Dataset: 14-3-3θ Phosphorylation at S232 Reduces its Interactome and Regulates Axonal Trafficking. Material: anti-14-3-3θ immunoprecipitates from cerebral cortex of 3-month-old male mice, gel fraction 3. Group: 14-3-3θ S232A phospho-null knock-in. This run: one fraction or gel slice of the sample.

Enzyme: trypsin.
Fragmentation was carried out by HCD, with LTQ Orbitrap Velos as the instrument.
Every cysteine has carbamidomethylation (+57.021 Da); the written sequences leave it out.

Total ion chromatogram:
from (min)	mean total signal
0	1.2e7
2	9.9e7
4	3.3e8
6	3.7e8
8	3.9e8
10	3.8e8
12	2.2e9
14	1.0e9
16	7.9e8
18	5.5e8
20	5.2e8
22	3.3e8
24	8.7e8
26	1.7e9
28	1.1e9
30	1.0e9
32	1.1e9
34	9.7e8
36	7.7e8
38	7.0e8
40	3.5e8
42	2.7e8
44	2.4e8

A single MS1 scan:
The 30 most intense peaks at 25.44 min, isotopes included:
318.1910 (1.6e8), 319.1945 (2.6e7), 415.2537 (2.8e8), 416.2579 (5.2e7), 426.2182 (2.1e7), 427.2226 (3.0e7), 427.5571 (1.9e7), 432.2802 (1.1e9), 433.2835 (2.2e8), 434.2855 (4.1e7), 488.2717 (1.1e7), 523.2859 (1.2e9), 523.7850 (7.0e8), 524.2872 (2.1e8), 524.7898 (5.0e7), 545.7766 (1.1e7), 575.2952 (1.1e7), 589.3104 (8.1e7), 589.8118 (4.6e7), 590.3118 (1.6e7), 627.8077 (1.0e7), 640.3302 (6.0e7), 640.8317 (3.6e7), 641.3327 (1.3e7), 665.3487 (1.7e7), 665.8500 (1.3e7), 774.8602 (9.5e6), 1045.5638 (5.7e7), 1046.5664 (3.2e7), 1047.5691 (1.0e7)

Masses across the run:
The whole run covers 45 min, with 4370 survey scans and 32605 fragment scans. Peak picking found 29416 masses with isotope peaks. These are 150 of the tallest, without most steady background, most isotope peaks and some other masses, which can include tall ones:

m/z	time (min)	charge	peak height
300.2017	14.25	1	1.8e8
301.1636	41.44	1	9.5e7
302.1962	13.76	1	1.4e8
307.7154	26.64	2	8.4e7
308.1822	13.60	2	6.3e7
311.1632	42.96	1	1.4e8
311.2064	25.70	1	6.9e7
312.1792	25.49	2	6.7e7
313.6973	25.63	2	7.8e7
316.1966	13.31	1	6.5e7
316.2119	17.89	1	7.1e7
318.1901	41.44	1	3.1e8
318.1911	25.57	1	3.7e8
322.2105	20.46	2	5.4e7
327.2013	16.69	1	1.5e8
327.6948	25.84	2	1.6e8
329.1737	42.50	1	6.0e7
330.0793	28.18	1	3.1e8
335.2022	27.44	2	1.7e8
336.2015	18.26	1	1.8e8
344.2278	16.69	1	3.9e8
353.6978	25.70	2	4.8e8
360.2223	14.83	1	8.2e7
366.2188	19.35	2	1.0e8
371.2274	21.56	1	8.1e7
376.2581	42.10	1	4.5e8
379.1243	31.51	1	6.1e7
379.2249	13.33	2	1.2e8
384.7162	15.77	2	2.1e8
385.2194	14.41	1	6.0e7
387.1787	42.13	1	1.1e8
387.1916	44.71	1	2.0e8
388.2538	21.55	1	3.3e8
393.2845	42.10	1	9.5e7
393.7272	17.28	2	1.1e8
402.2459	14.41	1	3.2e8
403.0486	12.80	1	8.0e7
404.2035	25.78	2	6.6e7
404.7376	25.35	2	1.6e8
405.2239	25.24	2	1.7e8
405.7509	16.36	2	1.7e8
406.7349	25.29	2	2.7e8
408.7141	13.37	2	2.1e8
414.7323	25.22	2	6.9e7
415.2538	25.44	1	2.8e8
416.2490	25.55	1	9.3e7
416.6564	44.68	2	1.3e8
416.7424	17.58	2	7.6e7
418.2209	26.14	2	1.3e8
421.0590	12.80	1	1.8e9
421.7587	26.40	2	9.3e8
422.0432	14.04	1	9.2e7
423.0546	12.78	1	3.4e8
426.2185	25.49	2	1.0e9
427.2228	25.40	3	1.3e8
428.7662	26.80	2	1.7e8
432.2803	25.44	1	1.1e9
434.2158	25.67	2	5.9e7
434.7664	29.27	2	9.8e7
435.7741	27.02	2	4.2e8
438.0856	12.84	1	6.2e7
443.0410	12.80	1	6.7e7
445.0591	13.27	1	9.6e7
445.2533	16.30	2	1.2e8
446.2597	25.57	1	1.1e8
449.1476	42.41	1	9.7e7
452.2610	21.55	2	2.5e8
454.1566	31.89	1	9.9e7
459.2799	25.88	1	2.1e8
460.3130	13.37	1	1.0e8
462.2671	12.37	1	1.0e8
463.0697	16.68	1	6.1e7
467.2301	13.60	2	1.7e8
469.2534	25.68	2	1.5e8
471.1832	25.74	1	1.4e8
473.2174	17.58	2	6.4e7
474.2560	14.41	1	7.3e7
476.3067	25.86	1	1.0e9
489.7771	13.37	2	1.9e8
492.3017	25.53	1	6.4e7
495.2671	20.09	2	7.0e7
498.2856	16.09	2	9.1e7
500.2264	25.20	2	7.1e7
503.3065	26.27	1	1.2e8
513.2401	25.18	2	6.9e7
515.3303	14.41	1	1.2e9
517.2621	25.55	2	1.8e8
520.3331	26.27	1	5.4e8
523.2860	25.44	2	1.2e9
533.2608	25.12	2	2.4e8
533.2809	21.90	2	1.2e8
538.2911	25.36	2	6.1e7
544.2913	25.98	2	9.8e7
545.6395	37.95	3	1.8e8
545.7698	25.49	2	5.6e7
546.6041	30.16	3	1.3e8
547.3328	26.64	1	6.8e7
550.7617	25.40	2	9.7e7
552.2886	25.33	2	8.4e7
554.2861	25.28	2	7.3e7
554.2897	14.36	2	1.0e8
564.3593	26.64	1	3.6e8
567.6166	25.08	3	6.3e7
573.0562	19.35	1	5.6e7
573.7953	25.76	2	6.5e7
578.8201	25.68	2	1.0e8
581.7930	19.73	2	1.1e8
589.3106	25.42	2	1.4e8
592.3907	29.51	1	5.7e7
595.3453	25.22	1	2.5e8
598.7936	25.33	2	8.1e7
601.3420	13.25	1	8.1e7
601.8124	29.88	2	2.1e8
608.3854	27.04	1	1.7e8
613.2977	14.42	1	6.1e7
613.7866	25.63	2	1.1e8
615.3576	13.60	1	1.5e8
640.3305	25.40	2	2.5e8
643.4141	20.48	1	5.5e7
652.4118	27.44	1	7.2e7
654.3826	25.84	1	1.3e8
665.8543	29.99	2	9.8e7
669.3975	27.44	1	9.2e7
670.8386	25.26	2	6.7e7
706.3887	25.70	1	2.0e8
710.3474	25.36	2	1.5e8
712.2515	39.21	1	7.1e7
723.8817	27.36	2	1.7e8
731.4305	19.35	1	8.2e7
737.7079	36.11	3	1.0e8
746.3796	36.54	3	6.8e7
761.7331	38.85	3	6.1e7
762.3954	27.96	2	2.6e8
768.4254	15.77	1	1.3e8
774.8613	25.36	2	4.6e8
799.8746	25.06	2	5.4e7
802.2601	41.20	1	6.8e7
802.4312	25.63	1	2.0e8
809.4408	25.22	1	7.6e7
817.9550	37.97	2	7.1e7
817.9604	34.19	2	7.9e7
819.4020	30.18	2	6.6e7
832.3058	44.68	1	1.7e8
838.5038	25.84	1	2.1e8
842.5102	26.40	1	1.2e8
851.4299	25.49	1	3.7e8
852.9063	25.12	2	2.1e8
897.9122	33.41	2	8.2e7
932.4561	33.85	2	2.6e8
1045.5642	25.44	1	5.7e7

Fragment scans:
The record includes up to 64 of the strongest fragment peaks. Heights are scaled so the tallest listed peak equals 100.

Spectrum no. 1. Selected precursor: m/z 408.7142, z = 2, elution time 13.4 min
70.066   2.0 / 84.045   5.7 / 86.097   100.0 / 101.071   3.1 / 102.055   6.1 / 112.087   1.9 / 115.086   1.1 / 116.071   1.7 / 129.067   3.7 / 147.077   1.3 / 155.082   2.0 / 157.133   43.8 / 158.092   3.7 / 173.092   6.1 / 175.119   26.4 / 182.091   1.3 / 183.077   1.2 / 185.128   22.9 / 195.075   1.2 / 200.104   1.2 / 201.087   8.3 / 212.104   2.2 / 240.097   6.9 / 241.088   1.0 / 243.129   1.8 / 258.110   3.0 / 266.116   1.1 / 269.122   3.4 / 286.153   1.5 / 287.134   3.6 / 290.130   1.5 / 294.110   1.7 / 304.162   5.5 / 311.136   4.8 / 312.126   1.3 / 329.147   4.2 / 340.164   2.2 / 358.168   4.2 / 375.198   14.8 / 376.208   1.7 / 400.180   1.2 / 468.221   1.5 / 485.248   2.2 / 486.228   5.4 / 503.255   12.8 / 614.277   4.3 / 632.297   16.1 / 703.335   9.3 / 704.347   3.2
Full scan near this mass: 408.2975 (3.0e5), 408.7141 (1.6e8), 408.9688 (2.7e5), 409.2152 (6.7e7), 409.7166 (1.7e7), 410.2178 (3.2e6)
Proposed peptide: LAEQAER [99%]
Source protein: 14-3-3 protein theta (Ywhaq, P68254) (or a close relative)
Matched peaks: 84.045 Imm-E-H2O, 86.097 Imm-L/I, 101.071 Imm-Q, 102.055 Imm-E, 112.087 Imm-R-NH3, 157.133 a2, 158.092 y1-NH3, 173.092 internal-AE-CO, 175.119 y1, 183.077 internal-AE-H2O, 185.128 b2, 200.104 internal-QA, 201.087 internal-AE, 240.097 internal-EQ-H2O, 243.129 y4-H2O++, 258.110 internal-EQ, 286.153 y2-H2O, 287.134 y2-NH3, 304.162 y2, 311.136 internal-AEQ-H2O, 329.147 internal-AEQ, 358.168 y3-NH3, 375.198 y3, 400.180 internal-AEQA, 485.248 y4-H2O, 486.228 y4-NH3, 503.255 y4, 632.297 y5, 703.335 y6

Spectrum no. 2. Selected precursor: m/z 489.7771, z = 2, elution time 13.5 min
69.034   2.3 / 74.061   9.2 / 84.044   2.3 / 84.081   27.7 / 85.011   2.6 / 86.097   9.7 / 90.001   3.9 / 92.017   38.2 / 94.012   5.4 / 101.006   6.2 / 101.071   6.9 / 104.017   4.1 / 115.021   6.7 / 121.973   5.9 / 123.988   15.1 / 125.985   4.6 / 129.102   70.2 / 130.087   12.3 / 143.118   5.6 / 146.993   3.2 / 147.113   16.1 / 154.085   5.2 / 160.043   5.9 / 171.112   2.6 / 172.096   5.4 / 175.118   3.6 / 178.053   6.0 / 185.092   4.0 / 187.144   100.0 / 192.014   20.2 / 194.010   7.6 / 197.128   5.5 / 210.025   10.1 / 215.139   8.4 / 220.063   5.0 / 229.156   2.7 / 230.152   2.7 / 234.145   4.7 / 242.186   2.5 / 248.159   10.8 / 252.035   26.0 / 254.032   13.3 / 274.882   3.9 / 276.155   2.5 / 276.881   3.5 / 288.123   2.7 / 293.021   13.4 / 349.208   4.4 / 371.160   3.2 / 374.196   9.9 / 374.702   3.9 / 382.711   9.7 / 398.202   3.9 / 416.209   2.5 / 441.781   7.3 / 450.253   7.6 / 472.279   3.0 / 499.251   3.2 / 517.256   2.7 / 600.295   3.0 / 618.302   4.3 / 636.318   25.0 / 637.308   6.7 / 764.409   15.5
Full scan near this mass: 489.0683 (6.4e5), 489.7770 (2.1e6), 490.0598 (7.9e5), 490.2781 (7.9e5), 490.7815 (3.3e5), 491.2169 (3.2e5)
Proposed peptide: TLKGETTTK [99%]
Source protein: Immunoglobulin G-binding protein G (spg, P06654, Streptococcus sp.), a common contaminant
Matched peaks: 74.061 a1, 84.044 Imm-E-H2O, 84.081 Imm-K-NH3, 86.097 Imm-L/I, 129.102 y1-H2O, 130.087 y1-NH3, 147.113 y1, 187.144 a2, 197.128 b2-H2O, 215.139 b2, 230.152 y2-H2O, 248.159 y2, 349.208 y3, 374.196 y7-NH3++, 382.711 y7++, 450.253 y4, 618.302 y6-H2O, 636.318 y6, 764.409 y7

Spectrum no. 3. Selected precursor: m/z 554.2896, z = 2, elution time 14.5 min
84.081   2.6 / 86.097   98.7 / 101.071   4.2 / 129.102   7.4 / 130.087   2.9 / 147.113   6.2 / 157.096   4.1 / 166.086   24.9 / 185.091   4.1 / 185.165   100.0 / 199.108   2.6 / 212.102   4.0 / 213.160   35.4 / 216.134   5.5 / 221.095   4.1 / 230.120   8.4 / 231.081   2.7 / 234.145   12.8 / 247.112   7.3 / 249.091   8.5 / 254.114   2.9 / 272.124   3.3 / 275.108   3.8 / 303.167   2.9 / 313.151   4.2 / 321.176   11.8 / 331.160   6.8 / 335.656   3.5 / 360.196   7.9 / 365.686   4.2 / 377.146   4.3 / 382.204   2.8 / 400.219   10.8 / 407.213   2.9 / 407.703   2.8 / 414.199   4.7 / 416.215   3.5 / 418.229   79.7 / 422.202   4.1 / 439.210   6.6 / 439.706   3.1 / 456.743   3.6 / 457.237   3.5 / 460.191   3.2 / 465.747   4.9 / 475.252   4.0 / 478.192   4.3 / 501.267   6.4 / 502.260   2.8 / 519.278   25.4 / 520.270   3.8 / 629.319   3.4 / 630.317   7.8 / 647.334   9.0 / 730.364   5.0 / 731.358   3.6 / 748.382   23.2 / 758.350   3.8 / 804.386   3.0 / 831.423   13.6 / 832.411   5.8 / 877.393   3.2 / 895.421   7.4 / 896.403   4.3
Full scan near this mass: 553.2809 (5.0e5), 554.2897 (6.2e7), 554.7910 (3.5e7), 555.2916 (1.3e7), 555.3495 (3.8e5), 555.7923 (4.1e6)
Proposed peptide: IVM(ox)TQTPSSK [99%]
Matched peaks: 84.081 Imm-K-NH3, 86.097 Imm-L/I, 101.071 Imm-Q, 129.102 y1-H2O, 130.087 y1-NH3, 147.113 y1, 157.096 internal-PS-CO, 185.091 internal-PS, 185.165 a2, 199.108 internal-TP, 213.160 b2, 216.134 y2-H2O, 221.095 internal-M(ox)T-CO, 231.081 internal-M(ox)T-H2O, 234.145 y2, 247.112 internal-VM(ox), 249.091 internal-M(ox)T, 254.114 internal-PSS-H2O, 272.124 internal-PSS, 303.167 y3-H2O, 313.151 internal-TQT-H2O, 321.176 y3, 331.160 internal-TQT, 360.196 b3, 365.686 y7-H2O++, 377.146 internal-M(ox)TQ, 400.219 y4-H2O, 414.199 internal-QTPS, 418.229 y4, 439.210 y8-H2O++, 478.192 internal-M(ox)TQT, 501.267 y5-H2O, 519.278 y5, 629.319 y6-H2O, 647.334 y6, 731.358 y7-NH3, 748.382 y7, 831.423 y8-CH4SO, 895.421 y8

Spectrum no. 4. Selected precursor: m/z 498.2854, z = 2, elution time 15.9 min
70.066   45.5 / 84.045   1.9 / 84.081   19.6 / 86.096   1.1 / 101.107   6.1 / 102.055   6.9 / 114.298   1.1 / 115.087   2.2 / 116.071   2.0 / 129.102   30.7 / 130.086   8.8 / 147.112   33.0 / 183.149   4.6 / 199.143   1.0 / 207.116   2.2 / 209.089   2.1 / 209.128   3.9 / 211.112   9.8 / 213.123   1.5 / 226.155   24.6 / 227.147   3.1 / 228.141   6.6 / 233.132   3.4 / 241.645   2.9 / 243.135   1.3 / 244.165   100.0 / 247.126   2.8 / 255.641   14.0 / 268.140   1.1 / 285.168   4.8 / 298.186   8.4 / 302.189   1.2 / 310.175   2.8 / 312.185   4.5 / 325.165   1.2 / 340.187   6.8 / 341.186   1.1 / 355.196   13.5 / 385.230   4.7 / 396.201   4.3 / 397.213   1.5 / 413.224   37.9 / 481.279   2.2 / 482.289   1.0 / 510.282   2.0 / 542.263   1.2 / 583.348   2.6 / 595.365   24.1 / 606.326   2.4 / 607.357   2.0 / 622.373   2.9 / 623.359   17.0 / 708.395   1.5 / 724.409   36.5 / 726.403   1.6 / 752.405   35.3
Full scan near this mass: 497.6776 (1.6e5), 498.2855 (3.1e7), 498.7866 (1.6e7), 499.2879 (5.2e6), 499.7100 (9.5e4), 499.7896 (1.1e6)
Proposed peptide: ARGQPLEPK [99%]
Matched peaks: 70.066 Imm-P, 84.045 Imm-E-H2O, 84.081 Imm-K-NH3, 86.096 Imm-L/I, 101.107 Imm-K, 102.055 Imm-E, 129.102 y1-H2O, 130.086 y1-NH3, 147.112 y1, 207.116 b4++, 226.155 y2-H2O, 228.141 b2, 243.135 internal-LE, 244.165 y2, 247.126 b5-NH3++, 255.641 b5++, 268.140 b3-NH3, 285.168 b3, 312.185 b6++, 340.187 internal-PLE, 355.196 y3-H2O, 385.230 a4, 396.201 b4-NH3, 413.224 b4, 510.282 b5, 583.348 y5, 595.365 a6, 606.326 b6-NH3, 623.359 b6, 724.409 a7, 752.405 b7

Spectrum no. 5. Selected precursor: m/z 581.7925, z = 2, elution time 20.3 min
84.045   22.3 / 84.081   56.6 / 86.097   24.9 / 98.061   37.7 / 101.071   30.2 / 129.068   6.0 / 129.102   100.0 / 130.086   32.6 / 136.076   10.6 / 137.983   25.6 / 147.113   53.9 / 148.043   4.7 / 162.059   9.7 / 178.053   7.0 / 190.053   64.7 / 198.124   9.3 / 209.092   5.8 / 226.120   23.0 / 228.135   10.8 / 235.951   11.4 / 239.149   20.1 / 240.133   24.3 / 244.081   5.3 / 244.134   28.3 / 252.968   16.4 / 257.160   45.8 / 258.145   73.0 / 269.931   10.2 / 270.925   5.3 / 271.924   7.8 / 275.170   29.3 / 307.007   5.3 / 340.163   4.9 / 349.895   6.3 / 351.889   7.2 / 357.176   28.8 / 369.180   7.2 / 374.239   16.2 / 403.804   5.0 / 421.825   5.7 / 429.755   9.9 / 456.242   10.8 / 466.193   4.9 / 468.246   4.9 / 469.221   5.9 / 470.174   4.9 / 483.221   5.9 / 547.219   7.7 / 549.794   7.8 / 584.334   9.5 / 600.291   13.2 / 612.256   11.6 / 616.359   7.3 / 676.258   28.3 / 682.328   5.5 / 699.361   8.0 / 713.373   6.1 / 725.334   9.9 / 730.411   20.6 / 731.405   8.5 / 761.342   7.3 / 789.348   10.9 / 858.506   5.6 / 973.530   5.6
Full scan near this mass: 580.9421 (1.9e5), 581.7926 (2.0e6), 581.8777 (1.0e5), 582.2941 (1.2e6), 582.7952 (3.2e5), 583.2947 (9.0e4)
Proposed peptide: (ac)-M(ox)DKNELVQK [99%]
Source protein: 14-3-3 protein zeta/delta (Ywhaz, P63101)
Matched peaks: 84.045 Imm-E-H2O, 84.081 Imm-K-NH3, 86.097 Imm-L/I, 101.071 Imm-Q, 129.102 y1-H2O, 130.086 y1-NH3, 147.113 y1, 162.059 a1, 190.053 b1, 257.160 y2-H2O, 258.145 y2-NH3, 275.170 y2, 357.176 internal-NEL, 374.239 y3, 429.755 y7++, 456.242 internal-NELV, 483.221 b4-CH4SO, 547.219 b4, 549.794 precursor-CH4SO++, 616.359 y5, 676.258 b5, 713.373 y6-NH3, 730.411 y6, 789.348 b6, 858.506 y7, 973.530 y8

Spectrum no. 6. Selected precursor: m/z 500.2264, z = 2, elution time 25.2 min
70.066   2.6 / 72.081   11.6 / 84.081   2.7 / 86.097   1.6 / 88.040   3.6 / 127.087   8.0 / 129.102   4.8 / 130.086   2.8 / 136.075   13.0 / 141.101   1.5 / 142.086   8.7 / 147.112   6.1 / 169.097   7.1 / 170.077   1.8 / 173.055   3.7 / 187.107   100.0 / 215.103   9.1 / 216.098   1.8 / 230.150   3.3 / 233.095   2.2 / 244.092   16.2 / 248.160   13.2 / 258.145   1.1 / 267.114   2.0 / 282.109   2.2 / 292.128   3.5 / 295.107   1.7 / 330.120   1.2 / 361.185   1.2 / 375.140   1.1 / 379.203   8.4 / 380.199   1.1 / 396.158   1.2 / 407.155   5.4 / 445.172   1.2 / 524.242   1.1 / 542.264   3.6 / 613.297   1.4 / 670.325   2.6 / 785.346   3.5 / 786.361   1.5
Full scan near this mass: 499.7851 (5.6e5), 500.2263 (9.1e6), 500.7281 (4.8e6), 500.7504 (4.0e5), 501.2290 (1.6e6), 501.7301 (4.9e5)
Proposed peptide: DVDGAYMTK [99%]
Source protein: Keratin, type II cytoskeletal 1 (KRT1, P04264, Homo sapiens) (or a close relative), a common contaminant
Matched peaks: 72.081 Imm-V, 84.081 Imm-K-NH3, 88.040 a1, 129.102 y1-H2O, 130.086 y1-NH3, 136.075 Imm-Y, 147.112 y1, 173.055 internal-DG, 187.107 a2, 215.103 b2, 230.150 y2-H2O, 233.095 internal-MT, 244.092 internal-DGA, 248.160 y2, 292.128 internal-GAY, 361.185 y3-H2O, 379.203 y3, 396.158 internal-YMT, 407.155 internal-DGAY, 542.264 y4, 613.297 y5, 670.325 y6, 785.346 y7

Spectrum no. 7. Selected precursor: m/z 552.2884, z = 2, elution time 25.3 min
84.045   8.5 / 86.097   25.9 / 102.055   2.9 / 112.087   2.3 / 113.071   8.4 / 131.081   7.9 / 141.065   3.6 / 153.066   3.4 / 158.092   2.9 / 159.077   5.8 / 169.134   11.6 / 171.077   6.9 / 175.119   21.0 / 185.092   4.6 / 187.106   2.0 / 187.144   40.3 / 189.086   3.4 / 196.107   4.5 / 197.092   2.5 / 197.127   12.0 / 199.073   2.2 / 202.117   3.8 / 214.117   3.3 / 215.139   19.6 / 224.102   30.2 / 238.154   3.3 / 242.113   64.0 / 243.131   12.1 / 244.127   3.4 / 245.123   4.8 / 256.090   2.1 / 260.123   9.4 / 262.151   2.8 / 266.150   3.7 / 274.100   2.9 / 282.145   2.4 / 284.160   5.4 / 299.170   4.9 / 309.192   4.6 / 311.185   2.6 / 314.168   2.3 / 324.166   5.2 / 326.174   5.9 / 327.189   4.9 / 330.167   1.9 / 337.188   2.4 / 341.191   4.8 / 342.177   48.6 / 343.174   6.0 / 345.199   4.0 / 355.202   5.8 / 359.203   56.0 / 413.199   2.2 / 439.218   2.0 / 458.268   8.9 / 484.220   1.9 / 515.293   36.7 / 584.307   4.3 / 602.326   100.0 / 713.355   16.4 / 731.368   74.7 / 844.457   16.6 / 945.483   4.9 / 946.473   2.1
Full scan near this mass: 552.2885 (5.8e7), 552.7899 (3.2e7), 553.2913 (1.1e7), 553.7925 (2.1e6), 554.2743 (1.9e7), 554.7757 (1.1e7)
Proposed peptide: ASTLESGVPSR [99%]
Matched peaks: 84.045 Imm-E-H2O, 86.097 Imm-L/I, 102.055 Imm-E, 112.087 Imm-R-NH3, 131.081 a2, 141.065 b2-H2O, 158.092 y1-NH3, 159.077 b2, 169.134 internal-VP-CO, 171.077 internal-ST-H2O, 175.119 y1, 185.092 internal-PS, 187.144 internal-TL-CO, 189.086 internal-ST, 197.127 internal-VP, 215.139 internal-TL, 242.113 b3-H2O, 244.127 internal-SGV, 245.123 y2-NH3, 260.123 b3, 262.151 y2, 266.150 internal-VPS-H2O, 284.160 internal-VPS, 330.167 internal-LES, 341.191 y3-H2O, 342.177 y3-NH3, 355.202 b4-H2O, 359.203 y3, 458.268 y4, 515.293 y5, 584.307 y6-H2O, 602.326 y6, 713.355 y7-H2O, 731.368 y7, 844.457 y8

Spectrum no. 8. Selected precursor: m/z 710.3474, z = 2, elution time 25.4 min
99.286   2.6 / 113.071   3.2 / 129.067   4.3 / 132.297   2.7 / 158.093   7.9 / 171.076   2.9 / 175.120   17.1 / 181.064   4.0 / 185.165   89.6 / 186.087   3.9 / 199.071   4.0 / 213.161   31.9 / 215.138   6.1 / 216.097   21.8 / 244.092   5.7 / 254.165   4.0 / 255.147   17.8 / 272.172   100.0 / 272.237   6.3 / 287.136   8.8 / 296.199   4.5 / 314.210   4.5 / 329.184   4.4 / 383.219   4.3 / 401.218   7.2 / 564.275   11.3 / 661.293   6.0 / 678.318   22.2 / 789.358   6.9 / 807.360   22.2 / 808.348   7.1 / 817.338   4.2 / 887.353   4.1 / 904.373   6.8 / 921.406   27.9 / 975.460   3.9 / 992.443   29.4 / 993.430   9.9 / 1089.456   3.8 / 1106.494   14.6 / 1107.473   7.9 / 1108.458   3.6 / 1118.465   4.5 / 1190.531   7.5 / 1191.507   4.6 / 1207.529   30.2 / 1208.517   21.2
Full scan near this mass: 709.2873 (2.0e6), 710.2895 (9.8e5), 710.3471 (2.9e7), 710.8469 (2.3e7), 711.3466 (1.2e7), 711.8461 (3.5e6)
Proposed peptide: VITNANENYEPR [99%]
Source protein: Complement C1q subcomponent subunit B (C1qb, P14106)
Matched peaks: 158.093 y1-NH3, 175.120 y1, 185.165 a2, 186.087 internal-NA, 213.161 b2, 215.138 internal-IT, 216.097 internal-TN, 244.092 internal-NE, 255.147 y2-NH3, 272.172 y2, 287.136 internal-TNA, 296.199 b3-H2O, 314.210 b3, 329.184 internal-ITN, 401.218 y3, 564.275 y4, 661.293 y5-NH3, 678.318 y5, 789.358 y6-H2O, 807.360 y6, 904.373 y7-NH3, 921.406 y7, 992.443 y8, 1089.456 y9-NH3, 1106.494 y9, 1190.531 y10-NH3, 1207.529 y10

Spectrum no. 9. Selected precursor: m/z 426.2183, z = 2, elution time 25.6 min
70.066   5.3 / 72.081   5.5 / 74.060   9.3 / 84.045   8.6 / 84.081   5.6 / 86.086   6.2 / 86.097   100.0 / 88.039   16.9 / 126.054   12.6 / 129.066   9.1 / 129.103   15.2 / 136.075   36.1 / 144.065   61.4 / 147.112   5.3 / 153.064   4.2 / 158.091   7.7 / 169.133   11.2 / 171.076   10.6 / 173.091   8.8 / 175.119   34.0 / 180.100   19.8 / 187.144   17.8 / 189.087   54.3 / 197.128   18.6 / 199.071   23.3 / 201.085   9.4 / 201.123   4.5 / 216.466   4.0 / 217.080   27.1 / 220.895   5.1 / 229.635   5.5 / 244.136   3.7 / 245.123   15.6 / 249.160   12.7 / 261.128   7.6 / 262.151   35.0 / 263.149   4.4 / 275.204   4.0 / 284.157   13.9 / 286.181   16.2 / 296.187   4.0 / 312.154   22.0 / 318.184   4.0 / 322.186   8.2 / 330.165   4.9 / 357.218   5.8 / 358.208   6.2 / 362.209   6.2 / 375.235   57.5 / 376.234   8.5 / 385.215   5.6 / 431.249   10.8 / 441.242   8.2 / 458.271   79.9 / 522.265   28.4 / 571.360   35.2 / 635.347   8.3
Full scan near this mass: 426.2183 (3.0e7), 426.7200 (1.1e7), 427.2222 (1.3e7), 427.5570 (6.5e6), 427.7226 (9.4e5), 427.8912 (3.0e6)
Proposed peptide: DTLM(ox)ISR [95%]
Matched peaks: 74.060 Imm-T, 86.097 Imm-L/I, 88.039 a1, 158.091 y1-NH3, 175.119 y1, 189.087 a2, 199.071 b2-H2O, 201.123 internal-IS, 217.080 b2, 244.136 y2-H2O, 245.123 y2-NH3, 261.128 internal-LM(ox), 262.151 y2, 286.181 y5-CH4SO++, 312.154 b3-H2O, 318.184 y5++, 330.165 b3, 357.218 y3-H2O, 358.208 y3-NH3, 375.235 y3, 458.271 y4-CH4SO, 522.265 y4, 635.347 y5

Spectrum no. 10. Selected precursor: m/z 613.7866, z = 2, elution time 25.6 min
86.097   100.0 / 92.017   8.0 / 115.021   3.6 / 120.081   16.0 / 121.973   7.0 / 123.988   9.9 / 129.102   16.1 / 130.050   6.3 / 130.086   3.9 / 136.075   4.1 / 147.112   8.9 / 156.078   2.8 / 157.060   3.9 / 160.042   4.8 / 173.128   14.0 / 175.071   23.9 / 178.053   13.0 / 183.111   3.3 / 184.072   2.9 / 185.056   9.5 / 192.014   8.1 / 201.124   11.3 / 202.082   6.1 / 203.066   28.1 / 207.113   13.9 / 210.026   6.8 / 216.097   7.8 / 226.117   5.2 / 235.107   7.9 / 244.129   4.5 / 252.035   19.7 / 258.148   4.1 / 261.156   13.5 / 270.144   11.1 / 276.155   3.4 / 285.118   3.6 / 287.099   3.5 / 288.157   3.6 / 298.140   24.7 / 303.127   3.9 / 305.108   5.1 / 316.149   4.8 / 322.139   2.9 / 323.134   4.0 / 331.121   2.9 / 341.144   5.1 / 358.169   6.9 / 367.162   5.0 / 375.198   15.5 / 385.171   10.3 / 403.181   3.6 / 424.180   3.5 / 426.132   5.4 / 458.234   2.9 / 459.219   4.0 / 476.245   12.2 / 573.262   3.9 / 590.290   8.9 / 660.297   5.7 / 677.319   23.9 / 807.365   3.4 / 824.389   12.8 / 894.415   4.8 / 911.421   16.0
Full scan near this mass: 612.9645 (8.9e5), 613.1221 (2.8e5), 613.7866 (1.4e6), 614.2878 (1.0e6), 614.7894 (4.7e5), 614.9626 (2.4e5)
Proposed peptide: DSLSFSNTNNK [99%]
Source protein: Complement C1q subcomponent subunit A (C1qa, P98086)
Matched peaks: 86.097 Imm-L/I, 120.081 Imm-F, 129.102 y1-H2O, 130.086 y1-NH3, 147.112 y1, 173.128 internal-SL-CO, 175.071 a2, 183.111 internal-SL-H2O, 184.072 internal-SN-H2O, 185.056 b2-H2O, 201.124 internal-SL, 202.082 internal-SN, 203.066 b2, 207.113 internal-SF-CO, 216.097 internal-NT, 235.107 internal-SF, 244.129 y2-NH3, 261.156 y2, 285.118 internal-SNT-H2O, 288.157 a3, 298.140 b3-H2O, 303.127 internal-SNT, 316.149 b3, 322.139 internal-SFS, 358.169 y3-NH3, 375.198 y3, 385.171 b4-H2O, 403.181 b4, 458.234 y4-H2O, 459.219 y4-NH3, 476.245 y4, 573.262 y5-NH3, 590.290 y5, 660.297 y6-NH3, 677.319 y6, 807.365 y7-NH3, 824.389 y7, 911.421 y8

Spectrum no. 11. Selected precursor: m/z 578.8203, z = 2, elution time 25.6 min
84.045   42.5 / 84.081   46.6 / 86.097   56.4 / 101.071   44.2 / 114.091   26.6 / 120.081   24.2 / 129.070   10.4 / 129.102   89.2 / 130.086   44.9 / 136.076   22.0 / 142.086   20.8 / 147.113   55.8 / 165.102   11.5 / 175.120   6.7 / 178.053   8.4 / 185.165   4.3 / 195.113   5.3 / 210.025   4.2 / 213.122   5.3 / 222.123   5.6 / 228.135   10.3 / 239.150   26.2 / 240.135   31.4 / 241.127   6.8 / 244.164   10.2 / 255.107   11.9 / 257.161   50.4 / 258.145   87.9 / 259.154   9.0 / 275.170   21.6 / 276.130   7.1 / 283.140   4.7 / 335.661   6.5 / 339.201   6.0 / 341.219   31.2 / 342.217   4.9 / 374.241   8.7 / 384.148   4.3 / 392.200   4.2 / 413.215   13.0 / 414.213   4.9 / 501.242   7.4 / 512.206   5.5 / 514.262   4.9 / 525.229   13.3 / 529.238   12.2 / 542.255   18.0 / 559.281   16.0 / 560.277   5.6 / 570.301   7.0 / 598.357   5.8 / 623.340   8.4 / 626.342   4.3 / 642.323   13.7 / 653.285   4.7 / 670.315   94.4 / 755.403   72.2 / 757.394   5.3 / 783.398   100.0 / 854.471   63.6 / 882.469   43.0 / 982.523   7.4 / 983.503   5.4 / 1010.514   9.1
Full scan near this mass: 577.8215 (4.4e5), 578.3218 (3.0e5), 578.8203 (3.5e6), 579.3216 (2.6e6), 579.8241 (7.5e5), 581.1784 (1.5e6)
Proposed peptide: (ac)-VDREQLVQK [99%]
Source protein: 14-3-3 protein gamma (Ywhag, P61982)
Matched peaks: 84.045 Imm-E-H2O, 84.081 Imm-K-NH3, 86.097 Imm-L/I, 101.071 Imm-Q, 114.091 a1, 129.102 y1-H2O, 130.086 y1-NH3, 142.086 b1, 147.113 y1, 228.135 internal-VQ, 244.164 y4++, 257.161 y2-H2O, 258.145 y2-NH3, 275.170 y2, 335.661 b5++, 341.219 internal-QLV, 374.241 y3, 392.200 b6++, 413.215 b3, 514.262 a4, 525.229 b4-NH3, 529.238 internal-DREQ, 542.255 b4, 570.301 precursor-NH3++, 598.357 y5-NH3, 642.323 a5, 653.285 b5-NH3, 670.315 b5, 755.403 a6, 783.398 b6, 854.471 a7, 882.469 b7, 1010.514 b8

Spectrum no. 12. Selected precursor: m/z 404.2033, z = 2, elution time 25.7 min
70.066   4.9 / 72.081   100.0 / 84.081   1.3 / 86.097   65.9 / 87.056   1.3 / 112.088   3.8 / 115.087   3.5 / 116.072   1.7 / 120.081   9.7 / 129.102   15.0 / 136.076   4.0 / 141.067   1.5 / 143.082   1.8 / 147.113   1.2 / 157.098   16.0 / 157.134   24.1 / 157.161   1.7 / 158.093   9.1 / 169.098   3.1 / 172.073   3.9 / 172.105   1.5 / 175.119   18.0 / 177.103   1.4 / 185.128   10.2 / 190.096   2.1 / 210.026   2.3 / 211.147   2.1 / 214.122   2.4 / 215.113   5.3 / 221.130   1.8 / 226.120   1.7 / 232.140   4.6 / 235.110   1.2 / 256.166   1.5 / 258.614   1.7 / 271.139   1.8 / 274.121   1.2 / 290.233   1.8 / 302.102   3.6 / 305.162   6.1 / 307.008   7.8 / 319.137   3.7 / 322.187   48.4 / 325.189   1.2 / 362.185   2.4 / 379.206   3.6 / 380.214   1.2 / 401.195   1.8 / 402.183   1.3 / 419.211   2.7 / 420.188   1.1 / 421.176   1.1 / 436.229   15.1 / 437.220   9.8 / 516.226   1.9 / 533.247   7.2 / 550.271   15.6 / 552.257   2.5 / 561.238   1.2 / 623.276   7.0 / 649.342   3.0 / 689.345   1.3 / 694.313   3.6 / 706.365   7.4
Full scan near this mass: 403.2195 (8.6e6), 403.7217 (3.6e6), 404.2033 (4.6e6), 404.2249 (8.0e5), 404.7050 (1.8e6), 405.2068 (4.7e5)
Proposed peptide: LAADDFR [98%]
Source protein: Keratin, type I cytoskeletal 10 (KRT10, P13645, Homo sapiens) (or a close relative), a common contaminant
Matched peaks: 86.097 Imm-L/I, 112.088 Imm-R-NH3, 115.087 internal-AA-CO, 120.081 Imm-F, 143.082 internal-AA, 157.134 a2, 158.093 y1-NH3, 175.119 y1, 185.128 b2, 256.166 b3, 305.162 y2-NH3, 322.187 y2, 419.211 y3-H2O, 420.188 y3-NH3, 437.220 y3, 623.276 y5, 694.313 y6
Likely interfering peptide: VGVNGFGR, 2+, precursor 403.22. Ions: 157.098 b2, 232.140 y2, 379.206 y3, 436.229 y4, 550.271 y5, 649.342 y6, 706.365 y7

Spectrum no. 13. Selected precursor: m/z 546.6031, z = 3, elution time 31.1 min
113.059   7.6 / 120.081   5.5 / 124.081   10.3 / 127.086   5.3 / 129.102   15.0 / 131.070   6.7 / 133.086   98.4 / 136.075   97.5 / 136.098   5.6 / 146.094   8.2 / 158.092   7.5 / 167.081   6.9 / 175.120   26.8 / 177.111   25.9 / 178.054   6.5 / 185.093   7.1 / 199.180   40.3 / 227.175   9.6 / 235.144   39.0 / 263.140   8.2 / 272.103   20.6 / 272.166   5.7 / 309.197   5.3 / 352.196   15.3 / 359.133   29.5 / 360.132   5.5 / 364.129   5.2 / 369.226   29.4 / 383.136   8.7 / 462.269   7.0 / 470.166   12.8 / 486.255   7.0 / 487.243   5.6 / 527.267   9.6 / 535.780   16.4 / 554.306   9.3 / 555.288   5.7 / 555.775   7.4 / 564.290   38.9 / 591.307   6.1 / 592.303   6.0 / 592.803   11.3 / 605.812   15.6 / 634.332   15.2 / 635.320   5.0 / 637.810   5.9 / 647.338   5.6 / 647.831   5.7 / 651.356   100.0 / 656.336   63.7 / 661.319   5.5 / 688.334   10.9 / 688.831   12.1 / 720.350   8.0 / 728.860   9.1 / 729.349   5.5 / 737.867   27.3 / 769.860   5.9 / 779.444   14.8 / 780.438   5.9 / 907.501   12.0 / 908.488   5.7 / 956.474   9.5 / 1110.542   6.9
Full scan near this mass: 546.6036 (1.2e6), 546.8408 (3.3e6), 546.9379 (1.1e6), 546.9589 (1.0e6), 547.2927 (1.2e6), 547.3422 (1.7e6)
Proposed peptide: VYTM(ox)GPPREELSSR [99%]
Matched peaks: 136.075 Imm-Y, 158.092 y1-NH3, 175.120 y1, 235.144 a2, 263.140 b2, 462.269 y4, 527.267 y9-NH3++, 535.780 y9++, 555.288 y10-H2O++, 555.775 y10-NH3++, 564.290 y10++, 591.307 y5, 605.812 y11-CH4SO++, 637.810 y11++, 656.336 y12-CH4SO++, 688.334 y12++, 688.831 b12++, 720.350 y6, 737.867 y13-CH4SO++, 769.860 y13++, 956.474 y8-NH3, 1110.542 y10-NH3

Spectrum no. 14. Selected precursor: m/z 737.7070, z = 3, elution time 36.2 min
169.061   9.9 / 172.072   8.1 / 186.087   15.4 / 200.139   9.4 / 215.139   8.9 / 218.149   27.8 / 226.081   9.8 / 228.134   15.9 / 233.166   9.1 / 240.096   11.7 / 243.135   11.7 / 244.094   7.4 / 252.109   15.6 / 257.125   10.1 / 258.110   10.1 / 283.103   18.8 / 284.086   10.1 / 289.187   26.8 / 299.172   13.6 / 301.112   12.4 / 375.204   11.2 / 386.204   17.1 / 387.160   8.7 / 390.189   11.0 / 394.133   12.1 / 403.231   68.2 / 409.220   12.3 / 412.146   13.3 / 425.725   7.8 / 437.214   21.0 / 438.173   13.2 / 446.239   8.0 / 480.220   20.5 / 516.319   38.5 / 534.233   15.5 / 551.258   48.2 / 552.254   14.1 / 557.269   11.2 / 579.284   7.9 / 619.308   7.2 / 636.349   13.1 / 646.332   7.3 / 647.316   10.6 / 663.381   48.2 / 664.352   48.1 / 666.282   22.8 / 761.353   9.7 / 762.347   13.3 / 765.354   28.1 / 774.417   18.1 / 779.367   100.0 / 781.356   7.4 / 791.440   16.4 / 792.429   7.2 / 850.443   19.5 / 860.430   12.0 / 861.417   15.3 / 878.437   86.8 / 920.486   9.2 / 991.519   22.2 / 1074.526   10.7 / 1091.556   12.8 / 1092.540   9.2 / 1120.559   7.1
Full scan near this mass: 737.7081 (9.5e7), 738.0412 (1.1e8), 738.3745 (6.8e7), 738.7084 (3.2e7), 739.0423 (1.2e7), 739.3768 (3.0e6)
Proposed peptide: LGEHNIDVLEGNEQFINAAK [99%]
Source protein: Trypsin (P00761, Sus scrofa), a common contaminant
Matched peaks: 172.072 internal-GN, 186.087 internal-NA, 200.139 y2-H2O, 215.139 internal-LE-CO, 218.149 y2, 226.081 internal-NE-H2O, 228.134 internal-NI, 240.096 internal-EQ-H2O, 243.135 internal-LE, 244.094 internal-NE, 252.109 internal-HN, 257.125 internal-NAA, 258.110 internal-EQ, 283.103 internal-EGN-H2O, 289.187 y3, 299.172 internal-INA, 301.112 internal-EGN, 375.204 internal-FIN, 386.204 y4-NH3, 390.189 b7++, 403.231 y4, 409.220 a4, 437.214 b4, 438.173 internal-GEHN, 446.239 internal-FINA, 480.220 internal-HNID, 516.319 y5, 534.233 b5-NH3, 551.258 b5, 646.332 b6-H2O, 647.316 b6-NH3, 663.381 y6, 761.353 b7-H2O, 762.347 b7-NH3, 774.417 y7-NH3, 779.367 b7, 791.440 y7, 850.443 a8, 860.430 b8-H2O, 861.417 b8-NH3, 878.437 b8, 920.486 y8, 991.519 b9, 1074.526 y10-NH3, 1091.556 y10, 1120.559 b10

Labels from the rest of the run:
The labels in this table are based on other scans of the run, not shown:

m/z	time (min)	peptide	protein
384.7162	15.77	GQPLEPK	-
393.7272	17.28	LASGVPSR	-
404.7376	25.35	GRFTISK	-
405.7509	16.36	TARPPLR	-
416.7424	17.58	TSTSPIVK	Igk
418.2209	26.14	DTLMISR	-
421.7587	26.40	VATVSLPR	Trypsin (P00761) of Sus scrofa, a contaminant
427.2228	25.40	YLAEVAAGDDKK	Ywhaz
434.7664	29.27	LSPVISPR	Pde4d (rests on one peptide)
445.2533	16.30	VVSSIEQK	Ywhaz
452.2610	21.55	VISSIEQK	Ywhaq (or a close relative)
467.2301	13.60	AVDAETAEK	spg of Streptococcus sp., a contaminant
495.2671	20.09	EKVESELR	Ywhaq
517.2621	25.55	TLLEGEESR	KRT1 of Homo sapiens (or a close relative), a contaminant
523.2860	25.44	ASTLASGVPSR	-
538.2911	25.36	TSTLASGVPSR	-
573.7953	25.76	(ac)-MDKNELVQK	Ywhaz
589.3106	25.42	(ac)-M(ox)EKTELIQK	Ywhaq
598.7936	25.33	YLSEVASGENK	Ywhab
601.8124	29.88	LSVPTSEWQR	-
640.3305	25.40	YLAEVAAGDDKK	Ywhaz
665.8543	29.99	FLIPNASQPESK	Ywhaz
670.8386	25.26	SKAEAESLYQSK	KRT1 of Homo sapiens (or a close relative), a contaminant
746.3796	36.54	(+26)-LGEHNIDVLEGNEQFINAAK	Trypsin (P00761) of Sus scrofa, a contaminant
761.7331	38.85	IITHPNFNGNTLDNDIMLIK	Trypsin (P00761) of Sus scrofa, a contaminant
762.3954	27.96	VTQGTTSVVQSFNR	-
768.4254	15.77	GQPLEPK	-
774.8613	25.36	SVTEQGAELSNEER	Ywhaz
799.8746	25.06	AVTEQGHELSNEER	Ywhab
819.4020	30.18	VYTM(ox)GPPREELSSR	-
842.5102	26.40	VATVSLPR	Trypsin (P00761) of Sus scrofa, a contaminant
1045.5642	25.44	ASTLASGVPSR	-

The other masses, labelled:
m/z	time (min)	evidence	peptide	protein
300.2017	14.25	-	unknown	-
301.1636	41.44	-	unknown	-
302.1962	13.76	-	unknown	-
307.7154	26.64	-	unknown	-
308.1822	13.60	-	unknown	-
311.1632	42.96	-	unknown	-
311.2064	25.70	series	probably a PEG-type polymer or detergent, in a series 44.026 Da apart in neutral mass	-
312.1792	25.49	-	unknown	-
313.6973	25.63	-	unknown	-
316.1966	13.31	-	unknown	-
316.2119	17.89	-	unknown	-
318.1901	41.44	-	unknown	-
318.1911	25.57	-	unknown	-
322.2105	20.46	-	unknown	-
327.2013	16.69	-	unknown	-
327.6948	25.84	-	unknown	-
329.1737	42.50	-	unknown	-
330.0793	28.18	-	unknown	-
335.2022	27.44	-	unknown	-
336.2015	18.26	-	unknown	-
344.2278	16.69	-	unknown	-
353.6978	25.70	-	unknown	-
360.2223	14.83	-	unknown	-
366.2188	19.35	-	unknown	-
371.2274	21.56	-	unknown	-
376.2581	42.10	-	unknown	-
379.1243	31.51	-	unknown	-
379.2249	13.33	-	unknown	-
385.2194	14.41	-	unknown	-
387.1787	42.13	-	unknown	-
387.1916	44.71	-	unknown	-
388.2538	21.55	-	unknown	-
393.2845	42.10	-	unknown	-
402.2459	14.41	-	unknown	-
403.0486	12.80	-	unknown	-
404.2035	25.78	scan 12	LAADDFR	KRT10 of Homo sapiens (or a close relative), a contaminant
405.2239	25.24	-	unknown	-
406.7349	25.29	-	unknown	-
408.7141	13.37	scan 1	LAEQAER	Ywhaq (or a close relative)
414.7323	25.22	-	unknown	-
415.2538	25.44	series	probably a PEG-type polymer or detergent, in a series 44.026 Da apart in neutral mass	-
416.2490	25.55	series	probably a PEG-type polymer or detergent, in a series 44.026 Da apart in neutral mass	-
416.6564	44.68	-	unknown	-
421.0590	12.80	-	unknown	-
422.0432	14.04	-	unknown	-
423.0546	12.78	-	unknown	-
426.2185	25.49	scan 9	DTLM(ox)ISR	-
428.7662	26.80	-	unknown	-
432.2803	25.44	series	probably a PEG-type polymer or detergent, in a series 44.026 Da apart in neutral mass	-
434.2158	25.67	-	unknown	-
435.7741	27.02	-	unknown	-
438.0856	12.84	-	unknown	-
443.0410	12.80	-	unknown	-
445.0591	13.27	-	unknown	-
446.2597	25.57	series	probably a PEG-type polymer or detergent, in a series 44.026 Da apart in neutral mass	-
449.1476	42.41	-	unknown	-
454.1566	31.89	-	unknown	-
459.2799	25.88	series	probably a PEG-type polymer or detergent, in a series 44.026 Da apart in neutral mass	-
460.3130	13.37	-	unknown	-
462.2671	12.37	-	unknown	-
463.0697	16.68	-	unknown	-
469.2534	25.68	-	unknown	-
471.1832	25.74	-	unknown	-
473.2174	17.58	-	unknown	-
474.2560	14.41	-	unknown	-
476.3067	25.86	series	probably a PEG-type polymer or detergent, in a series 44.026 Da apart in neutral mass	-
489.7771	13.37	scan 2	TLKGETTTK	spg of Streptococcus sp., a contaminant
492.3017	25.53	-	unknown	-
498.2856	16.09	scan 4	ARGQPLEPK	-
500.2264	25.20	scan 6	DVDGAYMTK	KRT1 of Homo sapiens (or a close relative), a contaminant
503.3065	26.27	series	probably a PEG-type polymer or detergent, in a series 44.026 Da apart in neutral mass	-
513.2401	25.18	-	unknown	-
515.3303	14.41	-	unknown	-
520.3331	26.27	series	probably a PEG-type polymer or detergent, in a series 44.026 Da apart in neutral mass	-
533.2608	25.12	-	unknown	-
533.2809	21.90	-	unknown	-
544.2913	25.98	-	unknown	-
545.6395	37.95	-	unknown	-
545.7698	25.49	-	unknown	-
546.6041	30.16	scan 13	VYTM(ox)GPPREELSSR	-
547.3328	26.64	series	probably a PEG-type polymer or detergent, in a series 44.026 Da apart in neutral mass	-
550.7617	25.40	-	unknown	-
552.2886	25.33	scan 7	ASTLESGVPSR	-
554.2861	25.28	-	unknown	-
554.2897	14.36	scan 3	IVM(ox)TQTPSSK	-
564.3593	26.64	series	probably a PEG-type polymer or detergent, in a series 44.026 Da apart in neutral mass	-
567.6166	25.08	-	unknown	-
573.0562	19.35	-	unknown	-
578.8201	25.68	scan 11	(ac)-VDREQLVQK	Ywhag
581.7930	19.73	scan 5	(ac)-M(ox)DKNELVQK	Ywhaz
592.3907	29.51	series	probably a PEG-type polymer or detergent, in a series 44.026 Da apart in neutral mass	-
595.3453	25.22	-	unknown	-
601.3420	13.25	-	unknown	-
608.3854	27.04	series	probably a PEG-type polymer or detergent, in a series 44.026 Da apart in neutral mass	-
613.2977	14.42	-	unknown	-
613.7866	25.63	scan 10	DSLSFSNTNNK	C1qa
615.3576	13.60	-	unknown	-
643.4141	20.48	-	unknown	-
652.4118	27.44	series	probably a PEG-type polymer or detergent, in a series 44.026 Da apart in neutral mass	-
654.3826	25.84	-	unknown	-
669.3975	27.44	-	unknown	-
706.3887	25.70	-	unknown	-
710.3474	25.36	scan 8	VITNANENYEPR	C1qb
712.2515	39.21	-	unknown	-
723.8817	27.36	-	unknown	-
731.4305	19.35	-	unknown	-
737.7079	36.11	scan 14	LGEHNIDVLEGNEQFINAAK	Trypsin (P00761) of Sus scrofa, a contaminant
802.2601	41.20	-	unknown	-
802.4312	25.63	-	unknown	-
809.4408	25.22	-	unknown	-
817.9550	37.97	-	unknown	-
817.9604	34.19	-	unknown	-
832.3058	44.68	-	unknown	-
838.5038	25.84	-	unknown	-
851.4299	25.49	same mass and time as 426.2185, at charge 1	DTLM(ox)ISR	-
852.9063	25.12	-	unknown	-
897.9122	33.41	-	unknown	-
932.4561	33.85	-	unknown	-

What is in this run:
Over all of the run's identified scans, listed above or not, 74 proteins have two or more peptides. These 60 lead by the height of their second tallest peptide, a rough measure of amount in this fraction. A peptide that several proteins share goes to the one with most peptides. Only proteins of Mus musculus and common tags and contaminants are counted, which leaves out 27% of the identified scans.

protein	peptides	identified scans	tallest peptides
14-3-3 protein theta (Ywhaq, P68254)	43	468	8.4e8 2.5e8 2.1e8
14-3-3 protein zeta/delta (Ywhaz, P63101)	28	232	4.6e8 2.5e8 1.2e8
Immunoglobulin G-binding protein G (spg, P06654, Streptococcus sp.), a common contaminant	17	128	1.9e8 1.7e8 4.8e7
Trypsin (P00761, Sus scrofa), a common contaminant	28	191	9.3e8 1.0e8 7.1e7
Keratin, type II cytoskeletal 1 (KRT1, P04264, Homo sapiens), a common contaminant	51	314	1.8e8 7.1e7 6.7e7
Keratin, type I cytoskeletal 10 (KRT10, P13645, Homo sapiens), a common contaminant	34	156	1.2e8 6.6e7 4.0e7
14-3-3 protein beta/alpha (Ywhab, Q9CQV8)	11	58	8.1e7 5.4e7 1.9e7
Complement C1q subcomponent subunit A (C1qa, P98086)	10	51	1.1e8 3.7e7 1.3e7
14-3-3 protein gamma (Ywhag, P61982)	12	43	1.0e8 3.0e7 1.1e7
Igk protein (Igk, Q58EU8)	23	94	7.6e7 2.8e7 1.8e7
Keratin, type I cytoskeletal 9 (KRT9, P35527, Homo sapiens), a common contaminant	37	189	5.0e7 2.2e7 2.1e7
Complement C1q subcomponent subunit B (C1qb, P14106)	8	47	1.5e8 1.6e7 9.9e6
Complement C1q subcomponent subunit C (C1qc, Q02105)	7	78	1.9e7 1.5e7 1.3e7
Keratin, type II cytoskeletal 2 epidermal (KRT2, P35908, Homo sapiens), a common contaminant	30	72	2.9e7 1.3e7 1.2e7
Myelin basic protein (Mbp, P04370)	7	50	4.9e7 1.2e7 9.0e6
Glyceraldehyde-3-phosphate dehydrogenase (Gapdh, P16858)	15	45	1.2e7 1.2e7 1.1e7
14-3-3 protein epsilon (Ywhae, P62259)	11	42	1.5e7 1.0e7 5.9e6
Actin, cytoplasmic 2 (Actg1, P63260) (or a close relative)	12	34	9.1e6 7.3e6 2.1e6
14-3-3 protein eta (Ywhah, P68510)	7	15	6.9e6 6.5e6 4.9e6
Keratin, type I cytoskeletal 14 (KRT14, P02533, Homo sapiens), a common contaminant	12	21	9.6e6 6.1e6 3.5e6
Isoform 4 of Myelin basic protein (Mbp, P04370-4)	2	6	1.1e7 5.8e6
Tubulin beta-2A chain (Tubb2a, Q7TMM9)	18	53	6.1e6 4.4e6 4.1e6
Immunoglobulin kappa chain variable 6-17 (Igkv6-17, P01633)	3	13	7.3e6 4.2e6 3.7e5
Tubulin alpha-1A chain (Tuba1a, P68369) (or a close relative)	15	37	6.3e6 3.2e6 2.4e6
Keratin, type II cytoskeletal 5 (Krt5, Q922U2), a common contaminant	6	10	6.6e6 3.1e6 9.3e5
Immunoglobulin heavy constant gamma 2B (Ighg2b, P01867)	4	19	3.3e6 2.9e6 1.2e6
Igk protein (Igk, I6L978)	2	7	7.2e6 2.5e6
Calcium/calmodulin-dependent protein kinase type II subunit alpha (Camk2a, P11798)	10	17	3.1e6 2.4e6 1.9e6
Keratin, type II cytoskeletal 5 (KRT5, P13647, Homo sapiens), a common contaminant	7	14	1.4e7 2.1e6 2.0e6
Anti-acid phosphatase variable light chain 11 (A2MY50)	4	7	2.5e6 2.0e6 1.2e6
Anti-human Langerin 2G3 lambda chain (G0YP42)	3	8	2.0e6 1.4e6 1.0e6
Tubulin beta-4A chain (Tubb4a, Q9D6F9)	6	8	2.1e6 1.3e6 1.2e6
Microtubule-associated protein 2 (Map2, P20357)	3	6	5.7e6 1.2e6 6.3e5
Myelin proteolipid protein (Plp1, P60202)	3	5	7.8e6 1.2e6 3.8e5
trypsin (Try10, Q792Z1)	3	7	3.9e6 1.1e6 8.8e5
ScFv 6H8 protein (scFv 6H8, Q7TQM2)	2	5	1.3e6 1.1e6
WD repeat-containing protein 37 (Wdr37, Q8CBE3)	2	2	2.7e6 1.1e6
Keratin, type II cytoskeletal 6A (KRT6A, P02538, Homo sapiens), a common contaminant	5	9	2.1e6 1.0e6 7.8e5
Tubulin polymerization-promoting protein (Tppp, Q7TQD2)	4	8	7.8e6 1.0e6 7.7e5
Immunoglobulin kappa variable 12-44 (Igkv12-44, A0A140T8M2)	2	2	9.8e6 1.0e6
Calcium/calmodulin-dependent protein kinase type II subunit beta (Camk2b, P28652)	3	7	9.6e5 9.0e5 8.3e5
Hornerin (HRNR, Q86YZ3, Homo sapiens), a common contaminant	6	7	1.7e6 8.4e5 6.9e5
B2 12-1 anti-human butyrylcholinesterase (BChE) light chain variable region (A0A0M4KPD8)	2	10	3.2e6 8.3e5
NCK-interacting protein with SH3 domain (Nckipsd, Q9ESJ4)	3	4	1.5e6 7.6e5 4.8e5
Guanine nucleotide-binding protein G(I)/G(S)/G(T) subunit beta-1 (Gnb1, P62874)	4	5	8.9e5 7.2e5 7.2e5
Beta-globin (Hbbt1, A8DUK2)	3	5	7.6e5 7.0e5 3.9e5
ADP/ATP translocase 1 (Slc25a4, P48962)	5	14	1.5e6 6.9e5 6.6e5
Peroxiredoxin-2 (Prdx2, Q61171)	4	8	1.0e6 6.8e5 0
Immunoglobulin kappa variable 8-28 (Igkv8-28, A0A0G2JE47)	2	10	2.5e7 6.6e5
Immunoglobulin kappa variable 6-15 (Igkv6-15, A0A140T8M5)	3	7	1.3e6 6.5e5 0
ATP synthase F(1) complex subunit gamma, mitochondrial (Atp5f1c, Q91VR2)	3	3	8.1e5 6.0e5 4.9e5
GTP-binding nuclear protein Ran (Ran, P62827)	2	2	1.1e6 5.8e5
Histone H2A type 1-B (H2ac4, C0HKE1) (or a close relative)	3	9	9.8e5 5.7e5 4.9e5
Immunoglobulin kappa variable 6-23 (Igkv6-23, A0A140T8N5)	2	2	6.2e6 5.7e5
Neurosecretory protein VGF (Vgf, Q0VGU4)	4	6	4.5e6 5.2e5 4.4e5
Tubulin alpha-4A chain (Tuba4a, P68368)	2	6	9.2e5 5.2e5
Keratin, type I cytoskeletal 16 (KRT16, P08779, Homo sapiens), a common contaminant	4	5	6.6e5 5.2e5 5.1e5
Ig kappa chain V-III region PC 2880/PC 1229 (P01654)	2	4	7.0e5 5.1e5
Histone H4 (H4c1, P62806)	3	5	6.2e5 5.0e5 2.7e5
ADP/ATP translocase 2 (Slc25a5, P51881)	2	2	2.0e6 4.9e5